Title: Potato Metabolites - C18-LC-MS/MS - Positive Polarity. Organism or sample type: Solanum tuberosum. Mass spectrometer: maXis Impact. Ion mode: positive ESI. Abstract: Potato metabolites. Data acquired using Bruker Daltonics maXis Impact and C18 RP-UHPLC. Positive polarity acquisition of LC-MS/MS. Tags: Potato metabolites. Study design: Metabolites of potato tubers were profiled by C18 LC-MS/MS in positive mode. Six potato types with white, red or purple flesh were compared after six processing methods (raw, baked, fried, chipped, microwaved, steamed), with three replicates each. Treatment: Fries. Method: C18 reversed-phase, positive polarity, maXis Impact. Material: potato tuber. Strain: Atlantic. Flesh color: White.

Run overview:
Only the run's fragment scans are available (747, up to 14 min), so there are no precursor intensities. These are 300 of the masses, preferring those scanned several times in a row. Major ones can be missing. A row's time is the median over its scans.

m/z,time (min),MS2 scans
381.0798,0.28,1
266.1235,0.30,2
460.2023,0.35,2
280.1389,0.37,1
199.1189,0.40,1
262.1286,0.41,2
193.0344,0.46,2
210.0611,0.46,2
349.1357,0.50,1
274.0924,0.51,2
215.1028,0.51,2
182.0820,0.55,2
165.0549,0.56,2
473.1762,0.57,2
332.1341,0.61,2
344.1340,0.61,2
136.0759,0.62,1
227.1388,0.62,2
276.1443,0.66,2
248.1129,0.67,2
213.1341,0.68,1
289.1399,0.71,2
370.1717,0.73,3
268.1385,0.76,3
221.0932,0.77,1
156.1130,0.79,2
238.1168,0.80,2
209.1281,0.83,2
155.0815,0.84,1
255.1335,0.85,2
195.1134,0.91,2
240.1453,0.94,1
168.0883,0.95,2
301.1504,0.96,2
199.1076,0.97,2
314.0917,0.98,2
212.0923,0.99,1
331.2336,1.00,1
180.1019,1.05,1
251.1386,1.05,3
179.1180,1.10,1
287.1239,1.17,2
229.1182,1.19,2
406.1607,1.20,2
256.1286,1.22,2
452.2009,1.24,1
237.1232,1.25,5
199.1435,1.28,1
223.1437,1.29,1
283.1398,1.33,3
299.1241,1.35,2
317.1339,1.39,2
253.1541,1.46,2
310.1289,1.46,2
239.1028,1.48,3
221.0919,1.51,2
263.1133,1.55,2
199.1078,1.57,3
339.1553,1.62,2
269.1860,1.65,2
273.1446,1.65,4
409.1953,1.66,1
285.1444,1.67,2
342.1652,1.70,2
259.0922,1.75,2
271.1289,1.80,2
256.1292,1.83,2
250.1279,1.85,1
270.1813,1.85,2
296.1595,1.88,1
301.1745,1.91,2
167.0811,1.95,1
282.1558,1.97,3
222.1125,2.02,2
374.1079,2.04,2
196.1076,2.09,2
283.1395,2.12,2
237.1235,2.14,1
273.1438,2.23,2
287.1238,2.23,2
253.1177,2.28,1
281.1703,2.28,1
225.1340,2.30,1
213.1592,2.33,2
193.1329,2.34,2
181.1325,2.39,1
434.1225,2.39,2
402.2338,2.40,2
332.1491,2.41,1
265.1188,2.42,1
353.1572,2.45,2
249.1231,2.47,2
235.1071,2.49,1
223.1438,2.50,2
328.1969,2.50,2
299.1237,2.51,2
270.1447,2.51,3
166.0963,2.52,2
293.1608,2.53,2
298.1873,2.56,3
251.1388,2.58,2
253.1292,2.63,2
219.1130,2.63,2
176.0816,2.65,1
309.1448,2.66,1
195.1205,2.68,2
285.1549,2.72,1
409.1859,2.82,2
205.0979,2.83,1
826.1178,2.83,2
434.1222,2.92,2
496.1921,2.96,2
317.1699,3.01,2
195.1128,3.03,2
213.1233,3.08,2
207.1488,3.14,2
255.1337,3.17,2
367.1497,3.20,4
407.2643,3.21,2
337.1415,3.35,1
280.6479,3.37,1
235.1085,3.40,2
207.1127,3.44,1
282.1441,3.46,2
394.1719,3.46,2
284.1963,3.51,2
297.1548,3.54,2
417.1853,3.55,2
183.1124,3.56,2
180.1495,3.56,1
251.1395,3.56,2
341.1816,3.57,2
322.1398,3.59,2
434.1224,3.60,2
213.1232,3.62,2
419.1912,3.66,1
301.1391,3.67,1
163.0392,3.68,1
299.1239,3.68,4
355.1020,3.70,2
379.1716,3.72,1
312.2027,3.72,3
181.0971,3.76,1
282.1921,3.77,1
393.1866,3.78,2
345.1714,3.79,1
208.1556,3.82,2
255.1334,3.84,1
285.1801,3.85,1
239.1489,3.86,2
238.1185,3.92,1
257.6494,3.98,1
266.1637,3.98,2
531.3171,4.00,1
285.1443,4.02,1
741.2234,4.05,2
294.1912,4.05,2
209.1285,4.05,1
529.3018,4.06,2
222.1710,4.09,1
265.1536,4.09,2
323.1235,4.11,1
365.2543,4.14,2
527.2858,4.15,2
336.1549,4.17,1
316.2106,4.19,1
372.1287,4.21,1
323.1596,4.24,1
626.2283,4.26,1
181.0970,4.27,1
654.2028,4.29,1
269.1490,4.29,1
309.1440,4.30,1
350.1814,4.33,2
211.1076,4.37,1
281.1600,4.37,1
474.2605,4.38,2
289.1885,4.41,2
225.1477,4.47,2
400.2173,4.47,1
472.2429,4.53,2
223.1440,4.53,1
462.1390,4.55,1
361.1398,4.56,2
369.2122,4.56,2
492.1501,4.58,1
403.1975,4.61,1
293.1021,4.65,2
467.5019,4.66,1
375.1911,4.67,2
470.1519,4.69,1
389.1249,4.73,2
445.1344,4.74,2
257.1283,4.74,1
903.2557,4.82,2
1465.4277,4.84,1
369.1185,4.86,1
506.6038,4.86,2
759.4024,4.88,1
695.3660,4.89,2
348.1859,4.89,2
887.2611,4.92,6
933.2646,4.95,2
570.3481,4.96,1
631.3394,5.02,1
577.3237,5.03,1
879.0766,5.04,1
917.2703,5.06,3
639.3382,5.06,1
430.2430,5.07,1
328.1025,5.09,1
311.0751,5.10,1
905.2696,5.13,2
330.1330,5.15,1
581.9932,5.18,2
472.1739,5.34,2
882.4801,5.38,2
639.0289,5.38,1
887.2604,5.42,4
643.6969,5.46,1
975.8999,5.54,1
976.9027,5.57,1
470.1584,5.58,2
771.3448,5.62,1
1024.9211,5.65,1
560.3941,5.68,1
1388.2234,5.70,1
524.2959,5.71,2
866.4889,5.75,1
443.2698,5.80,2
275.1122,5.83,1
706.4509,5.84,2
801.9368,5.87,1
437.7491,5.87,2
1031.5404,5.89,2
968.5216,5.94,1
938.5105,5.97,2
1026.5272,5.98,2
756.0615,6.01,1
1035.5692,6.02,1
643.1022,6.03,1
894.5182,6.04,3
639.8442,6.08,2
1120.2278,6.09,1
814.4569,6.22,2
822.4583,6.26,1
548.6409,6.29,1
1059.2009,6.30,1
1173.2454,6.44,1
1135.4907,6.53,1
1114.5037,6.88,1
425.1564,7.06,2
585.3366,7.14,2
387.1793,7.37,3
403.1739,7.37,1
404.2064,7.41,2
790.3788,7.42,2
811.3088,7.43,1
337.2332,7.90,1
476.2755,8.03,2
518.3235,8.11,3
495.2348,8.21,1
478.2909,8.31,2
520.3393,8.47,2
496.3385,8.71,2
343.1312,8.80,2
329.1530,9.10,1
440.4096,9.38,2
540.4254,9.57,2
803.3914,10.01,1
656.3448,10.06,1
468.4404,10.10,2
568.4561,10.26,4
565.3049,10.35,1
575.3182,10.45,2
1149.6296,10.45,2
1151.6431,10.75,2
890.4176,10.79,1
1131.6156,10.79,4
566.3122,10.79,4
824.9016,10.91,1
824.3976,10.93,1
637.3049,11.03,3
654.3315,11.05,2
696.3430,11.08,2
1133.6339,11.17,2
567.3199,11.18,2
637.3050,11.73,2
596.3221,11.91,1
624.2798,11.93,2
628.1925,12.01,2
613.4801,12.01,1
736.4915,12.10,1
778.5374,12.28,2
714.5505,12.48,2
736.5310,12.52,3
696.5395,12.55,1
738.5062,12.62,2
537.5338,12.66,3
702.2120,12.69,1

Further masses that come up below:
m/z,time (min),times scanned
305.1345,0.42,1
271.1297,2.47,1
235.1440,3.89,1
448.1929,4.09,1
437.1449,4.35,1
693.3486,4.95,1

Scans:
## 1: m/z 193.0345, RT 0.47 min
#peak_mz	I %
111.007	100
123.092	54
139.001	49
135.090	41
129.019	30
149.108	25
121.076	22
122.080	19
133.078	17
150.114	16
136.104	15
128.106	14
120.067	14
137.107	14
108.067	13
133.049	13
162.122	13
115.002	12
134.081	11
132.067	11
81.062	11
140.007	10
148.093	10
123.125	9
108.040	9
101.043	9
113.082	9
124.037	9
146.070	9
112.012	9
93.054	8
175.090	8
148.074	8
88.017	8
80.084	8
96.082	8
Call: Neutral losses: CH2O2 + H2O to 129.019. Tentatively Citric acid, O=C(O)CC(O)(CC(=O)O)C(=O)O (C6H8O7, [M+H]+). Much of the strong signal is not assigned to this ion.

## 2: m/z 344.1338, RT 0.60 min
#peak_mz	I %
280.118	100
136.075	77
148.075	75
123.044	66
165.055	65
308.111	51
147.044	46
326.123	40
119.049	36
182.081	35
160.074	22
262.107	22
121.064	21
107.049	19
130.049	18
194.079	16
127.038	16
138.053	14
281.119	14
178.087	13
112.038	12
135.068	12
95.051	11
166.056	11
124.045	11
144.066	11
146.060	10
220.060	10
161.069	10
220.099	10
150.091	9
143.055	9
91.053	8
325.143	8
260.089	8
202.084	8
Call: Neutral losses: H2O to 326.123, CH2O2 + H2O to 280.118, C6H10O5 to 182.081. Fragments: 280.118 C14H18NO5+, 148.075 C9H10NO+, 136.075 C8H10NO+, 123.044 C7H7O2+. [M+H]+ of C15H21NO8; probably N-Fructosyl tyrosine, O=C(O)C(Cc1ccc(O)cc1)NCC1(O)OC(CO)C(O)C1O or a near isomer. Likely class: Carboxylic acids and derivatives.
Candidates for C15H21NO8 [M+H]+, with the chance of each:
  N-(1-deoxy-fructopyranos-1-yl)-tyrosine betaine, O=C(O)C(Cc1ccc(O)cc1)NCC1(O)OCC(O)C(O)C1O: 0.16
  N-Fructosyl tyrosine, O=C(O)C(Cc1ccc(O)cc1)NCC1(O)OC(CO)C(O)C1O: 0.16
  O=C(O)C(Cc1ccc(O)cc1)NCC(=O)C(O)C(O)C(O)CO: 0.04
  not listed: 0.64

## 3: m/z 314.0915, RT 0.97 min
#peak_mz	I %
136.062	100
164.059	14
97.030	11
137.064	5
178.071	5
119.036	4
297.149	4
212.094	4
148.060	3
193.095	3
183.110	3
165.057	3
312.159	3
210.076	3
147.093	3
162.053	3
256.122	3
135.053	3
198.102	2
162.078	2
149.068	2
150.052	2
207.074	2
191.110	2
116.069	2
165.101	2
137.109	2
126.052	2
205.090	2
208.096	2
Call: Fragments: 178.071 C7H8N5O+, 136.062 C5H6N5+. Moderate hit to 5'-Deoxy-5'-(methylsulfinyl)adenosine, CS(=O)CC1OC(n2cnc3c(N)ncnc32)C(O)C1O; C11H15N5O4S as [M+H]+. The formula is firmer than the structure.

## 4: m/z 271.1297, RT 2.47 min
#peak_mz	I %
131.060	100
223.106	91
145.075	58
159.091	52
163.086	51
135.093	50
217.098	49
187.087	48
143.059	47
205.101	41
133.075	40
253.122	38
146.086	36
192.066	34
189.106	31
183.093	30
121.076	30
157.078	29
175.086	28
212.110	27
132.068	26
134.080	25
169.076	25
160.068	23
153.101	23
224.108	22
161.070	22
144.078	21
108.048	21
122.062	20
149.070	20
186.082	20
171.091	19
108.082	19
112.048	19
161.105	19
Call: Neutral losses: 3 H2O to 217.098. Peaks explained: 223.106 C11H15N2O3+, 131.060 C8H7N2+. Tentatively OCC(O)C=Cc1cnc(CC(O)C(O)CO)cn1 or a related isomer (C12H18N2O5, [M+H]+).
Candidates for C12H18N2O5 [M+H]+, with the chance of each:
  OCC(O)C=Cc1cnc(CC(O)C(O)CO)cn1: 0.21
  not listed: 0.79

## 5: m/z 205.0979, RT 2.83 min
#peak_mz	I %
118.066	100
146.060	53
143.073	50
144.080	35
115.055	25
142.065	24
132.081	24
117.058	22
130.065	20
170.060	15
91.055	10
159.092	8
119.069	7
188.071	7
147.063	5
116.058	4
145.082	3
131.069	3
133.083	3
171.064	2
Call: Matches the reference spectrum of Tryptophan. Formula C11H12N2O2, ion [M+H]+, structure NC(Cc1c[nH]c2ccccc12)C(=O)O.

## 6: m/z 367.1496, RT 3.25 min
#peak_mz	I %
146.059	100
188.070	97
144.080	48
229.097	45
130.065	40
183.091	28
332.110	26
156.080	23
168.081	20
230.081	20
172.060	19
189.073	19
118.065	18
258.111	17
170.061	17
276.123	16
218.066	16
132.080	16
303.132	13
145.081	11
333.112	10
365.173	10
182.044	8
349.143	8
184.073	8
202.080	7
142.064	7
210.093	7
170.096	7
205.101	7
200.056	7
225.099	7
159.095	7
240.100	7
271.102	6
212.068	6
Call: Fragments: 188.070 C11H10NO2+, 146.059 C9H8NO+. Tentative: 1-beta-D-Glucopyranosyl-L-tryptophan (C17H22N2O7, [M+H]+), NC(Cc1cn(C2OC(CO)C(O)C(O)C2O)c2ccccc12)C(=O)O, or a close isomer.

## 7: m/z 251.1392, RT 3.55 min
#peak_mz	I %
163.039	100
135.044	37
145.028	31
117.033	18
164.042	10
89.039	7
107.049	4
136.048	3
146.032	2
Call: Assigned product ions: 163.039 C9H7O3+, 135.044 C8H7O2+, 117.033 C8H5O+, 89.039 C7H5+. Likely Caffeoyl putrescin, NCCCCNC(=O)C=Cc1ccc(O)c(O)c1 (C13H18N2O3, [M+H]+).
Candidates for C13H18N2O3 [M+H]+, with the chance of each:
  Caffeoyl putrescin, NCCCCNC(=O)C=Cc1ccc(O)c(O)c1: 0.88
  not listed: 0.12

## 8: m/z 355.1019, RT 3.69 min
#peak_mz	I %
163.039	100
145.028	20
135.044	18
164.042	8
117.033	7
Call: Peaks explained: 163.039 C9H7O3+, 145.028 C9H5O2+, 135.044 C8H7O2+, 117.033 C8H5O+. Neutral formula C16H18O9 ([M+H]+); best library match Chlorogenic Acid, SMILES Oc1cc(C=CC(=O)OC2CC(O)(C(=O)O)CC(O)C2O)ccc1O. The isomer Cryptochlorogenic acid (O=C(C=Cc1ccc(O)c(O)c1)OC1C(O)CC(O)(C(=O)O)CC1O) fits about as well.

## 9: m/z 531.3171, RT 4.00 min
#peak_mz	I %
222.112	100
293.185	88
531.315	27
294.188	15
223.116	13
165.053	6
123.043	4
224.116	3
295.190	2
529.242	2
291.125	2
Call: Fragment formulas: 293.185 C16H25N2O3+, 222.112 C12H16NO3+. Likely Kukoamine A, O=C(CCc1ccc(O)c(O)c1)NCCCNCCCCNCCCNC(=O)CCc1ccc(O)c(O)c1 (C28H42N4O6, [M+H]+).
Candidates for C28H42N4O6 [M+H]+, with the chance of each:
  Kukoamine A, O=C(CCc1ccc(O)c(O)c1)NCCCNCCCCNCCCNC(=O)CCc1ccc(O)c(O)c1: 0.79
  Kukoamine B, NCCCN(CCCCNCCCNC(=O)CCc1ccc(O)c(O)c1)C(=O)CCc1ccc(O)c(O)c1: 0.14
  not listed: 0.07

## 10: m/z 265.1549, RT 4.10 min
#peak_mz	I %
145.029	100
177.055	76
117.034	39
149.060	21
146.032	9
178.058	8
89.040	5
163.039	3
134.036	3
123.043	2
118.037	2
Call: Fragment formulas: 177.055 C10H9O3+, 145.029 C9H5O2+. Level 2: Feruloylputrescine | C14H20N2O3 | [M+H]+ | O(C)c1cc(C=CC(=O)NCCCCN)ccc1O

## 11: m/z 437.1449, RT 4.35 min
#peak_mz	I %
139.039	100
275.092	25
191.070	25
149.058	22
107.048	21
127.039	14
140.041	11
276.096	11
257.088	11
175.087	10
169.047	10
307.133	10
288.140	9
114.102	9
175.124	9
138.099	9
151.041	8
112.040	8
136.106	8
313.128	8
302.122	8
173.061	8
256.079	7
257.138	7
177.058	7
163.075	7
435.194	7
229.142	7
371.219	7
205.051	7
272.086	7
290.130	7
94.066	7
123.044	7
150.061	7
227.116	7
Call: Neutral losses: C6H10O5 to 275.092. Assigned product ions: 275.092 C15H15O5+, 257.088 C8H17O9+, 191.070 C11H11O3+, 139.039 C7H7O3+, 127.039 C6H7O3+, 107.048 C7H7O+. [M+H]+ of C21H24O10; probably OCC1OC(Oc2cc(O)c3c(c2)OC(c2ccc(O)cc2)C(O)C3)C(O)C(O)C1O or a near isomer.
Candidates for C21H24O10 [M+H]+, with the chance of each:
  OCC1OC(Oc2cc(O)c3c(c2)OC(c2ccc(O)cc2)C(O)C3)C(O)C(O)C1O: 0.34
  epiafzelechin 3-o-beta-d-allopyranoside, OCC1OC(OC2Cc3c(O)cc(O)cc3OC2c2ccc(O)cc2)C(O)C(O)C1O: 0.16
  OCC1OC(Oc2cc(O)cc3c2CC(O)C(c2ccc(O)cc2)O3)C(O)C(O)C1O: 0.03
  not listed: 0.47

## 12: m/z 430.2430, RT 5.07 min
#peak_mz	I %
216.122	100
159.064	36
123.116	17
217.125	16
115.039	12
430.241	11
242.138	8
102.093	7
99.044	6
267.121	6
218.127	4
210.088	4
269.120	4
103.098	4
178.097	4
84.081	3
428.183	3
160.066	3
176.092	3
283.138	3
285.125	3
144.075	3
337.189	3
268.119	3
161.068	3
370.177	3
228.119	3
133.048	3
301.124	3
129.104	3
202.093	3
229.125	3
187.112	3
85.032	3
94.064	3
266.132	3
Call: Likely COC(=O)CCC(=O)OCCN1C(C)(C)CC(OC(=O)CCC(=O)OC)CC1(C)C (C21H35NO8, [M+H]+).
Candidates for C21H35NO8 [M+H]+, with the chance of each:
  COC(=O)CCC(=O)OCCN1C(C)(C)CC(OC(=O)CCC(=O)OC)CC1(C)C: 0.76
  not listed: 0.24

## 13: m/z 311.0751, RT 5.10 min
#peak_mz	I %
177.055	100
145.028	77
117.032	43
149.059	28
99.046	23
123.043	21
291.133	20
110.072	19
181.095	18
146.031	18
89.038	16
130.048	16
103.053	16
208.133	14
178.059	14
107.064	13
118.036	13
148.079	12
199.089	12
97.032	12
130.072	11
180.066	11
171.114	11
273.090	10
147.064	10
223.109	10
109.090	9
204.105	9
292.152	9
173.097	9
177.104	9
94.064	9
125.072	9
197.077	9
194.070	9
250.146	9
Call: Assigned ions: 177.055 C10H9O3+, 149.059 C9H9O2+, 145.028 C9H5O2+. Tentatively feruloyl malate, COc1cc(C=CC(=O)OC(CC(=O)O)C(=O)O)ccc1O or a related isomer (C14H14O8, [M+H]+).
Candidates for C14H14O8 [M+H]+, with the chance of each:
  feruloyl malate, COc1cc(C=CC(=O)OC(CC(=O)O)C(=O)O)ccc1O: 0.21
  COc1cc(C=CC(=O)OC(=O)C(O)CC(=O)O)ccc1O: 0.04
  not listed: 0.75

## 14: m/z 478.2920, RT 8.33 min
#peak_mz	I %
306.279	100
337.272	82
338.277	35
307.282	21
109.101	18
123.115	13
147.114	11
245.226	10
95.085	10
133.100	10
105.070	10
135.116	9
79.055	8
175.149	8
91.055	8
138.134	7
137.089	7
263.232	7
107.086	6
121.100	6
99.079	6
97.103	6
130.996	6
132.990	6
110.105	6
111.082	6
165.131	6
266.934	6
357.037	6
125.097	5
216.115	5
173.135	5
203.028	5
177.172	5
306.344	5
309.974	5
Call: Fragment formulas: 337.272 C21H37O3+, 306.279 C20H36NO+. [M+H]+ of LPE 18:2, C23H44NO7P (rule-based lipid annotation).

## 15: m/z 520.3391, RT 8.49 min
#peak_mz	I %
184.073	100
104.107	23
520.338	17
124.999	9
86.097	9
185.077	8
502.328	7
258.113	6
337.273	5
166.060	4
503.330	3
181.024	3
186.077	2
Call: Fragments: 184.073 C5H15NO4P+, 124.999 C2H6O4P+, 104.107 C5H14NO+, 86.097 C5H12N+. Fragments are those of a lysophosphatidylcholine. Mass fits LPC 18:2, C26H50NO7P, as [M+H]+.

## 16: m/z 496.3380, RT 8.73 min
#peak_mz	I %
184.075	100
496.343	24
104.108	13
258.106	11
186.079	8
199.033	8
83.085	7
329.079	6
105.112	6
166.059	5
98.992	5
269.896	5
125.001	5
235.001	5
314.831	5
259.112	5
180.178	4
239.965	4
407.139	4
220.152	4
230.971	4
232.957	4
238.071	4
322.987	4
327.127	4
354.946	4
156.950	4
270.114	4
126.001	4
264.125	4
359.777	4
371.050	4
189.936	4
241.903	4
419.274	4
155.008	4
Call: Assigned ions: 125.001 C2H6O4P+, 83.085 C6H11+. lysophosphatidylcholine; LPC 16:0; C24H50NO7P; [M+H]+.

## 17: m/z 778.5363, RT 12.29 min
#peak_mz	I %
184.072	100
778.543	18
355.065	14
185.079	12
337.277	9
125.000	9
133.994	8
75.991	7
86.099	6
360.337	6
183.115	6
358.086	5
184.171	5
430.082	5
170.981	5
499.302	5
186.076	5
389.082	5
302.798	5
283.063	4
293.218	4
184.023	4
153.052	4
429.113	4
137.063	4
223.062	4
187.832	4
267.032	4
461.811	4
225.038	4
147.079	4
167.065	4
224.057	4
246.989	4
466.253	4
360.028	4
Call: Fragments: 184.072 C5H15NO4P+, 184.023 C7H6NO5+, 183.115 C7H20O3P+, 125.000 C2H6O4P+. Lipid: PC 36:6 (C44H76NO8P, [M+H]+). Sum composition; the individual chains are not resolved.

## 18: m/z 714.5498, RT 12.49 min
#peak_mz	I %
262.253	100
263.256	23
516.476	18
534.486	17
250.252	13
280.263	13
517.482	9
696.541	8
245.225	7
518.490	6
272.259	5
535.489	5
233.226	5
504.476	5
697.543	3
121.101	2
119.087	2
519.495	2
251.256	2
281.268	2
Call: Neutral losses: C6H12O6 to 534.486. Assigned product ions: 534.486 C34H64NO3+, 517.482 C31H65O5+, 516.476 C34H62NO2+, 280.263 C18H34NO+, 262.253 C18H32N+, 250.252 C17H32N+. Tentatively the lipid HexCer 34:2;O3 (C40H75NO9, [M+H]+).

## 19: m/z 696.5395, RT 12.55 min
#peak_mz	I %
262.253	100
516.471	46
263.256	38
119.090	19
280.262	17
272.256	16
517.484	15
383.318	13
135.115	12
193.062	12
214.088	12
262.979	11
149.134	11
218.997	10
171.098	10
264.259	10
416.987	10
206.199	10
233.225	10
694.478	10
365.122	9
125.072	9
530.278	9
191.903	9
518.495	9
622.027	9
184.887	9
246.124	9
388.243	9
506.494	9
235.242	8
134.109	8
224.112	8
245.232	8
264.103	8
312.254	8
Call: Elutes with scan 18, and the two masses fit one molecule, C40H75NO9, as [M+H]+ there and [M+H-H2O]+ here. Going by this scan only: Assigned product ions: 517.484 C31H65O5+, 383.318 C23H43O4+, 280.262 C18H34NO+, 272.256 C16H34NO2+, 262.253 C18H32N+, 214.088 C13H12NO2+. Probably HexCer 34:3;O2, C40H73NO8, as [M+H]+.

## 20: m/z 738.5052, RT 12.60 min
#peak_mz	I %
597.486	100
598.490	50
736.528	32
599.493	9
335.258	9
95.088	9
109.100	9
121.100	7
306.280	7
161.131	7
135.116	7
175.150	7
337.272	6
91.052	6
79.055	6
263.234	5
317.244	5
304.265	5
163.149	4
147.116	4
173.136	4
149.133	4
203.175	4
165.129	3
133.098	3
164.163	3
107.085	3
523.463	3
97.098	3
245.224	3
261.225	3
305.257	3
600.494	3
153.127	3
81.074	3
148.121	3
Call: Assigned product ions: 335.258 C21H35O3+, 109.100 C8H13+. [M+H]+ of PE 36:5, C41H72NO8P (rule-based lipid annotation). Only the total of carbons and double bonds is known.

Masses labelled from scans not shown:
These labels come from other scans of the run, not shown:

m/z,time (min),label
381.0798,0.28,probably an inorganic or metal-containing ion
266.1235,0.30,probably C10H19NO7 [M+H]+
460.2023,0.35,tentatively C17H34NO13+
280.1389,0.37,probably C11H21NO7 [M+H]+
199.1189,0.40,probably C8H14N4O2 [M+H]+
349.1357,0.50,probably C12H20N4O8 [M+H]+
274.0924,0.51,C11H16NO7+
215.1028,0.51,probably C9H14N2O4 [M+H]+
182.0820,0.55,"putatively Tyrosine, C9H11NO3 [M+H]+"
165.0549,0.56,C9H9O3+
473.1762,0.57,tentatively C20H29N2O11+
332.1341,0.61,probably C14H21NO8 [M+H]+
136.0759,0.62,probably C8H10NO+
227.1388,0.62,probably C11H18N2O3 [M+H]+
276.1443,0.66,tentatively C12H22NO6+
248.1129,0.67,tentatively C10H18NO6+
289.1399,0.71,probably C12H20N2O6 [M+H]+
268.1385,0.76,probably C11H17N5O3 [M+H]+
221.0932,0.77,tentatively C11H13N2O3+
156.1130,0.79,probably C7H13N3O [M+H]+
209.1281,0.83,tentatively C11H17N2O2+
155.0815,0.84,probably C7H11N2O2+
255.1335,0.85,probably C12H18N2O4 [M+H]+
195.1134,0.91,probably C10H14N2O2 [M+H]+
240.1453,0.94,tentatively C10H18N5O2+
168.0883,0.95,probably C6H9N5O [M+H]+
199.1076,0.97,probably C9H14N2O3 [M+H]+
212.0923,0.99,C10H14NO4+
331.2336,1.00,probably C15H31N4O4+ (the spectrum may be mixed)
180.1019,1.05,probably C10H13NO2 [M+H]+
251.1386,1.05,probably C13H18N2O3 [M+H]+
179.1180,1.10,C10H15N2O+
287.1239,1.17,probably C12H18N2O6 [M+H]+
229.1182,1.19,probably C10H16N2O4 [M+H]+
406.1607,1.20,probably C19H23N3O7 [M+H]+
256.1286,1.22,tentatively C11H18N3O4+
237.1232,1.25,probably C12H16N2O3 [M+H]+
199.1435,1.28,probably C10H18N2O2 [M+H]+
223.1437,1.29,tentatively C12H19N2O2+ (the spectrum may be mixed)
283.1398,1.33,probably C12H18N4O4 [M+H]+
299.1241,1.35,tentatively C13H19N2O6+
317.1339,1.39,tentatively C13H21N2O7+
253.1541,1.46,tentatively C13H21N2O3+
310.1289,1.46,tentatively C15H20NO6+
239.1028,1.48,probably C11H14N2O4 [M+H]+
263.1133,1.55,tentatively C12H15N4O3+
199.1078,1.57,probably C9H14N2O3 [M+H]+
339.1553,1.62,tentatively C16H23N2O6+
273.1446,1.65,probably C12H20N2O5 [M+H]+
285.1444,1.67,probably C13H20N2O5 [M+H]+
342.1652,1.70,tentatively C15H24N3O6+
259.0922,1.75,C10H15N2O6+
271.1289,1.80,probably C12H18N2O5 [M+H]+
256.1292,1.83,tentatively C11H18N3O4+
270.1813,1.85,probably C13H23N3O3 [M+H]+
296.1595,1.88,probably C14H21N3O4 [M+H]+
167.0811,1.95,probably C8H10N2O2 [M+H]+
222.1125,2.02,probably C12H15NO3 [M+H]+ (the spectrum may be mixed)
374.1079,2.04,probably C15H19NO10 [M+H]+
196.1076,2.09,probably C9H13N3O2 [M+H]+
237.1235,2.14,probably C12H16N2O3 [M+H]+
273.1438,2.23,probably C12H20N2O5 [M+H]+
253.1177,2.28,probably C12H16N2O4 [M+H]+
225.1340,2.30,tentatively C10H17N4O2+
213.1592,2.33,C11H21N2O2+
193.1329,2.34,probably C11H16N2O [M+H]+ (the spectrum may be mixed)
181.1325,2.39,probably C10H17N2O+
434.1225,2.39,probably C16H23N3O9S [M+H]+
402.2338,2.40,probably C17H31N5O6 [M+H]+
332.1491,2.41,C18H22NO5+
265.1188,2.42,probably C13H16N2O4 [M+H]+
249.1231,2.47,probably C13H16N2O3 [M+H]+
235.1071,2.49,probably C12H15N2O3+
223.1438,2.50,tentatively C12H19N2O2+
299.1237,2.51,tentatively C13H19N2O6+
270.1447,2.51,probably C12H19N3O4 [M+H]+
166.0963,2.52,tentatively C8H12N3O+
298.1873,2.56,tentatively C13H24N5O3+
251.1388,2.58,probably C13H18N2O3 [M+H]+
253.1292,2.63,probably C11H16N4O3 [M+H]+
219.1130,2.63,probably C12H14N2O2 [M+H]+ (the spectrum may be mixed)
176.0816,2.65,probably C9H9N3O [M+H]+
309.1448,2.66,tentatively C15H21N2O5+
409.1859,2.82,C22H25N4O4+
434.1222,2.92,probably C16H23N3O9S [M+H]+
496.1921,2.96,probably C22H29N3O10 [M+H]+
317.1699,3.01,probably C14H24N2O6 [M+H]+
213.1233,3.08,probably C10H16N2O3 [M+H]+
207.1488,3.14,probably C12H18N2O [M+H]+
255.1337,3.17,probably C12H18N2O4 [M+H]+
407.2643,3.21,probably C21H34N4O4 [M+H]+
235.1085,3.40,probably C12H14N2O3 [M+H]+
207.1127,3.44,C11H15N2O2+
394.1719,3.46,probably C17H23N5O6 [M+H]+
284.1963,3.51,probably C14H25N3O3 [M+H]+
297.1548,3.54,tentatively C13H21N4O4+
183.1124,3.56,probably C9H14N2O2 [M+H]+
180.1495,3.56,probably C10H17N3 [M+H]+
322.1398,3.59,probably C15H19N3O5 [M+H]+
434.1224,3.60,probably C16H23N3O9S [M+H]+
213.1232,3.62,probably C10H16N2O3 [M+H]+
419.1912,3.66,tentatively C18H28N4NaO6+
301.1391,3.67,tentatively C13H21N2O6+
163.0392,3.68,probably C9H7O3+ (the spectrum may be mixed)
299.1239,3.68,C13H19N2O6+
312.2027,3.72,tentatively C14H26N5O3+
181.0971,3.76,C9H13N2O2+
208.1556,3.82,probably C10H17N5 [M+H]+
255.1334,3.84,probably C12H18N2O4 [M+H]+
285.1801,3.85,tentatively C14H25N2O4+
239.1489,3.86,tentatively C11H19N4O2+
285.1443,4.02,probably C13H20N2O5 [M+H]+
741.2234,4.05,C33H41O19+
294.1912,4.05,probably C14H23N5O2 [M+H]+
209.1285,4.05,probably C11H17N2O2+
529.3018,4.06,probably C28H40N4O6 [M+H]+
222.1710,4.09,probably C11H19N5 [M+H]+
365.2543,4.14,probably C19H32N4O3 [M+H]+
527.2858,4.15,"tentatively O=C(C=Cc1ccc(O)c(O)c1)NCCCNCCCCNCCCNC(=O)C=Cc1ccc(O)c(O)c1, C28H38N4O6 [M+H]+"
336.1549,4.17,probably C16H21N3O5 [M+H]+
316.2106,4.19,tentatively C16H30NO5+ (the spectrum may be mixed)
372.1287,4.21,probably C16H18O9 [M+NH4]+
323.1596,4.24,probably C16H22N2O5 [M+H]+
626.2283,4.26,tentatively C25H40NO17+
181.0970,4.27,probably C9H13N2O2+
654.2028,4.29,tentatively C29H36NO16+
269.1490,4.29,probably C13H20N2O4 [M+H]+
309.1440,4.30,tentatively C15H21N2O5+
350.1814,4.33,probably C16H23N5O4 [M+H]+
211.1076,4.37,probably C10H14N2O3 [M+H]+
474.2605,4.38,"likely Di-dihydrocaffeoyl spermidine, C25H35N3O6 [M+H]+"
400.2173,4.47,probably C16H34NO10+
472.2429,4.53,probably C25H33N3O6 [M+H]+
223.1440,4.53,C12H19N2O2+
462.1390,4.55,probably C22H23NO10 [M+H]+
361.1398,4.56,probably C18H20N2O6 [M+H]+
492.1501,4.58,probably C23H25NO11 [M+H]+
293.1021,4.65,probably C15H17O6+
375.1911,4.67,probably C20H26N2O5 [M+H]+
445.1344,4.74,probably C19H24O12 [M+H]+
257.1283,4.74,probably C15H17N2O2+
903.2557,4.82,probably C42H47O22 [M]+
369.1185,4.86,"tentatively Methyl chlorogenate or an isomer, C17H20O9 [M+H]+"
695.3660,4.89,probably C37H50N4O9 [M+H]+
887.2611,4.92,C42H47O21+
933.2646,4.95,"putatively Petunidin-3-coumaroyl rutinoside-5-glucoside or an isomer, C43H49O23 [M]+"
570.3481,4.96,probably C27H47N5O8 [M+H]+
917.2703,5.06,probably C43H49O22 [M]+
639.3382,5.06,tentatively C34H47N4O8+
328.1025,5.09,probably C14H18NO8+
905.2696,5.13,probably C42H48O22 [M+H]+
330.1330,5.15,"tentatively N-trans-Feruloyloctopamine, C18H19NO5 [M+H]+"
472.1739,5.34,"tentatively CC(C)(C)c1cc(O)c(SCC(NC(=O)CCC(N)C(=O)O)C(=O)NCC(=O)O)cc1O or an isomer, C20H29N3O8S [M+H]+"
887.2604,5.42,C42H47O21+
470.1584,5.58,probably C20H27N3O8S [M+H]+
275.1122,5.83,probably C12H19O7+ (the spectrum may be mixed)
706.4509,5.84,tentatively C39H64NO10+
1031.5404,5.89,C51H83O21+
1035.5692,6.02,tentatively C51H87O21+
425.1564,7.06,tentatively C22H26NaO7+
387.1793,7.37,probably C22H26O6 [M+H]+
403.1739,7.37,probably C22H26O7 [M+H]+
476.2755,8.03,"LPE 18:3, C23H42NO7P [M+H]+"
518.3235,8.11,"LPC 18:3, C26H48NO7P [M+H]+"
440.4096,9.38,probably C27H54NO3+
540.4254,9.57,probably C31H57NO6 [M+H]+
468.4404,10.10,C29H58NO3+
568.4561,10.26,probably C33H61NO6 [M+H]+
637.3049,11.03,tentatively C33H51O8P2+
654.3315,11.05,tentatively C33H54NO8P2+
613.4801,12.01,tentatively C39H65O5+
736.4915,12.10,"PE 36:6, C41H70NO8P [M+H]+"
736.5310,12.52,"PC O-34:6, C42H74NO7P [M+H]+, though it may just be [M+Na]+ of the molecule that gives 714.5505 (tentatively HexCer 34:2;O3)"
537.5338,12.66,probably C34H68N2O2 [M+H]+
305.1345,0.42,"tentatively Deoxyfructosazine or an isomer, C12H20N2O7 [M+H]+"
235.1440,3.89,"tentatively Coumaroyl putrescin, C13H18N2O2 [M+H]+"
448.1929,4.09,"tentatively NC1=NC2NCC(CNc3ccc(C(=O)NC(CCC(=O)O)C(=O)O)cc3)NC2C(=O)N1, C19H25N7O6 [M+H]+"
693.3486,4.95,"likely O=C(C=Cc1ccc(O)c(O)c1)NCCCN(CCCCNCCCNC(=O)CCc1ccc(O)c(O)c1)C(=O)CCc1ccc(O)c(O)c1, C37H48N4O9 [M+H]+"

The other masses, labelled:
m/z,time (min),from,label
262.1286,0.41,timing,probably [M+H-H2O]+ of the molecule that gives 280.1389 (C11H21NO7)
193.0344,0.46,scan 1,"tentatively Citric acid, C6H8O7 [M+H]+ (the spectrum may be mixed)"
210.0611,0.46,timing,probably [M+NH4]+ of the molecule that gives 193.0344 (tentatively Citric acid)
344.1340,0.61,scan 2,"likely N-Fructosyl tyrosine or an isomer, C15H21NO8 [M+H]+"
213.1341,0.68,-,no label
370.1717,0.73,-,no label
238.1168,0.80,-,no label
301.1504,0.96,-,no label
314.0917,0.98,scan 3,"tentatively 5'-Deoxy-5'-(methylsulfinyl)adenosine or an isomer, C11H15N5O4S [M+H]+"
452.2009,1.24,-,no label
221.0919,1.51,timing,probably [M+H-H2O]+ of the molecule that gives 239.1028 (C11H14N2O4)
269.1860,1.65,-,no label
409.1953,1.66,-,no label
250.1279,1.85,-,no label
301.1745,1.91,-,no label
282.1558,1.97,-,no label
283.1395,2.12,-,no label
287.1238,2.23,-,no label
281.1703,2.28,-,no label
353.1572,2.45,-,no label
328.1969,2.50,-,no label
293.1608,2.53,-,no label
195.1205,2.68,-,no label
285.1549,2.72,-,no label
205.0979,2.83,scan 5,"putatively Tryptophan, C11H12N2O2 [M+H]+"
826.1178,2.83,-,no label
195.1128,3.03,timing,probably [M+H-H2O]+ of the molecule that gives 213.1233 (C10H16N2O3)
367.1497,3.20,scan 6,"tentatively 1-beta-D-Glucopyranosyl-L-tryptophan or an isomer, C17H22N2O7 [M+H]+"
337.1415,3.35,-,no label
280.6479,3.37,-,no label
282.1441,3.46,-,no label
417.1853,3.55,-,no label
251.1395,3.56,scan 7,"likely Caffeoyl putrescin, C13H18N2O3 [M+H]+"
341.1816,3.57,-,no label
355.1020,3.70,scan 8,"putatively Chlorogenic Acid or an isomer, C16H18O9 [M+H]+"
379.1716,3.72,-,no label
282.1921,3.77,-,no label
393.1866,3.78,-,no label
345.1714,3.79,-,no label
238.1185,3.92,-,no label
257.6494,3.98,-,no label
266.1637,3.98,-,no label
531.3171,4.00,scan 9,"likely Kukoamine A, C28H42N4O6 [M+H]+"
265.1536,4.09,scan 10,"putatively Feruloylputrescine, C14H20N2O3 [M+H]+"
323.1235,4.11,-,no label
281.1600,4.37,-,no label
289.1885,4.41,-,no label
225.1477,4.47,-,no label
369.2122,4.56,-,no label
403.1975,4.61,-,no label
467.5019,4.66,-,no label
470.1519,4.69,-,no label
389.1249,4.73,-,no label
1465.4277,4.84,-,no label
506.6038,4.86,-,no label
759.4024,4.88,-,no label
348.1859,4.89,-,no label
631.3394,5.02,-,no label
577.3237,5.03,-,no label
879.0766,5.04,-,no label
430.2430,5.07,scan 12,"likely COC(=O)CCC(=O)OCCN1C(C)(C)CC(OC(=O)CCC(=O)OC)CC1(C)C, C21H35NO8 [M+H]+, usually a lab contaminant"
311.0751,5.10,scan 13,"tentatively feruloyl malate or an isomer, C14H14O8 [M+H]+"
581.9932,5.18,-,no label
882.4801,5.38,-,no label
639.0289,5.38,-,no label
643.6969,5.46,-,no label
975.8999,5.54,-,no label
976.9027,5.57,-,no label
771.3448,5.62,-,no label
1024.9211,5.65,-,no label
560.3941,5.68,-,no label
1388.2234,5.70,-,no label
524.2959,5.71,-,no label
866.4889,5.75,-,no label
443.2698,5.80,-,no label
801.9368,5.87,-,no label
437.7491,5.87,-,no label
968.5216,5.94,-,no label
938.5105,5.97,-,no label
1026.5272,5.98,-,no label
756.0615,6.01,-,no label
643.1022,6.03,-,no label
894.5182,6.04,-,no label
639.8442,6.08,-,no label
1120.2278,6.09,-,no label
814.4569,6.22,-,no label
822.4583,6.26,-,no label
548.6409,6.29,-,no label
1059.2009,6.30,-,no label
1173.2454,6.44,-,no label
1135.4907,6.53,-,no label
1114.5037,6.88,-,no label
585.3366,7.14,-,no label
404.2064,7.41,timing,probably [M+NH4]+ of the molecule that gives 387.1793 (C22H26O6)
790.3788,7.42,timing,probably [2M+NH4]+ of the molecule that gives 387.1793 (C22H26O6)
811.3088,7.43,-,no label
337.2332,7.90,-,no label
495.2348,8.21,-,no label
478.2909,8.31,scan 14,"LPE 18:2, C23H44NO7P [M+H]+"
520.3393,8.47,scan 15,"LPC 18:2, C26H50NO7P [M+H]+"
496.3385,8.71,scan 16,"LPC 16:0, C24H50NO7P [M+H]+"
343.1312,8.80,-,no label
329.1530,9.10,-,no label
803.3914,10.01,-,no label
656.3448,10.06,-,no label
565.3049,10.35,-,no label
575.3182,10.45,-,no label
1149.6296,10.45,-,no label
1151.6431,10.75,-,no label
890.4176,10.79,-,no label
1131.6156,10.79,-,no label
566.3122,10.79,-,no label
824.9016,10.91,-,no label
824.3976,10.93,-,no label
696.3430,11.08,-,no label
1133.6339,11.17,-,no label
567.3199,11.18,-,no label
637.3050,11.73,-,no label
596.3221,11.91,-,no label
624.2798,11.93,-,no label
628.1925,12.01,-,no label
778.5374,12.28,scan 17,"PC 36:6, C44H76NO8P [M+H]+"
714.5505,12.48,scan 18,"tentatively HexCer 34:2;O3, C40H75NO9 [M+H]+"
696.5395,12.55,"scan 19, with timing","likely HexCer 34:3;O2, C40H73NO8 [M+H]+, though it may just be [M+H-H2O]+ of the molecule that gives 714.5505 (tentatively HexCer 34:2;O3)"
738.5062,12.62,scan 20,"PE 36:5, C41H72NO8P [M+H]+"
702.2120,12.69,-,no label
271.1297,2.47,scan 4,"tentatively OCC(O)C=Cc1cnc(CC(O)C(O)CO)cn1 or an isomer, C12H18N2O5 [M+H]+"
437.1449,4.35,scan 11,"likely OCC1OC(Oc2cc(O)c3c(c2)OC(c2ccc(O)cc2)C(O)C3)C(O)C(O)C1O or an isomer, C21H24O10 [M+H]+"

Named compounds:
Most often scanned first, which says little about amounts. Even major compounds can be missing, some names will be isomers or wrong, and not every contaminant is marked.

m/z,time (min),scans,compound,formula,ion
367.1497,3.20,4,tentatively 1-beta-D-Glucopyranosyl-L-tryptophan or an isomer,C17H22N2O7,[M+H]+
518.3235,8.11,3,LPC 18:3,C26H48NO7P,[M+H]+
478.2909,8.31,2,LPE 18:2,C23H44NO7P,[M+H]+
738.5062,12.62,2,PE 36:5,C41H72NO8P,[M+H]+
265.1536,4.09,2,putatively Feruloylputrescine,C14H20N2O3,[M+H]+
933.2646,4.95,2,putatively Petunidin-3-coumaroyl rutinoside-5-glucoside or an isomer,C43H49O23,[M]+
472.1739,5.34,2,tentatively CC(C)(C)c1cc(O)c(SCC(NC(=O)CCC(N)C(=O)O)C(=O)NCC(=O)O)cc1O or an isomer,C20H29N3O8S,[M+H]+
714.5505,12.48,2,tentatively HexCer 34:2;O3,C40H75NO9,[M+H]+
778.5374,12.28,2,PC 36:6,C44H76NO8P,[M+H]+
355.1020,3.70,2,putatively Chlorogenic Acid or an isomer,C16H18O9,[M+H]+
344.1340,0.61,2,likely N-Fructosyl tyrosine or an isomer,C15H21NO8,[M+H]+
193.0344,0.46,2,tentatively Citric acid (the spectrum may be mixed),C6H8O7,[M+H]+
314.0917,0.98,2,tentatively 5'-Deoxy-5'-(methylsulfinyl)adenosine or an isomer,C11H15N5O4S,[M+H]+
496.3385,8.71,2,LPC 16:0,C24H50NO7P,[M+H]+
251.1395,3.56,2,likely Caffeoyl putrescin,C13H18N2O3,[M+H]+
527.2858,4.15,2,tentatively O=C(C=Cc1ccc(O)c(O)c1)NCCCNCCCCNCCCNC(=O)C=Cc1ccc(O)c(O)c1,C28H38N4O6,[M+H]+
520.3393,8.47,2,LPC 18:2,C26H50NO7P,[M+H]+
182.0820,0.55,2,putatively Tyrosine,C9H11NO3,[M+H]+
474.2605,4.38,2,likely Di-dihydrocaffeoyl spermidine,C25H35N3O6,[M+H]+
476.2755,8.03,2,LPE 18:3,C23H42NO7P,[M+H]+
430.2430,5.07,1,"likely COC(=O)CCC(=O)OCCN1C(C)(C)CC(OC(=O)CCC(=O)OC)CC1(C)C, usually a lab contaminant",C21H35NO8,[M+H]+
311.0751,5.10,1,tentatively feruloyl malate or an isomer,C14H14O8,[M+H]+
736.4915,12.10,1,PE 36:6,C41H70NO8P,[M+H]+
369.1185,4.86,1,tentatively Methyl chlorogenate or an isomer,C17H20O9,[M+H]+
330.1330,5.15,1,tentatively N-trans-Feruloyloctopamine,C18H19NO5,[M+H]+
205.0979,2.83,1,putatively Tryptophan,C11H12N2O2,[M+H]+
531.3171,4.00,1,likely Kukoamine A,C28H42N4O6,[M+H]+
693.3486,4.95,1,likely O=C(C=Cc1ccc(O)c(O)c1)NCCCN(CCCCNCCCNC(=O)CCc1ccc(O)c(O)c1)C(=O)CCc1ccc(O)c(O)c1,C37H48N4O9,[M+H]+
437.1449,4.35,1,likely OCC1OC(Oc2cc(O)c3c(c2)OC(c2ccc(O)cc2)C(O)C3)C(O)C(O)C1O or an isomer,C21H24O10,[M+H]+
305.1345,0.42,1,tentatively Deoxyfructosazine or an isomer,C12H20N2O7,[M+H]+
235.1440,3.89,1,tentatively Coumaroyl putrescin,C13H18N2O2,[M+H]+
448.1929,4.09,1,tentatively NC1=NC2NCC(CNc3ccc(C(=O)NC(CCC(=O)O)C(=O)O)cc3)NC2C(=O)N1,C19H25N7O6,[M+H]+
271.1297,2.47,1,tentatively OCC(O)C=Cc1cnc(CC(O)C(O)CO)cn1 or an isomer,C12H18N2O5,[M+H]+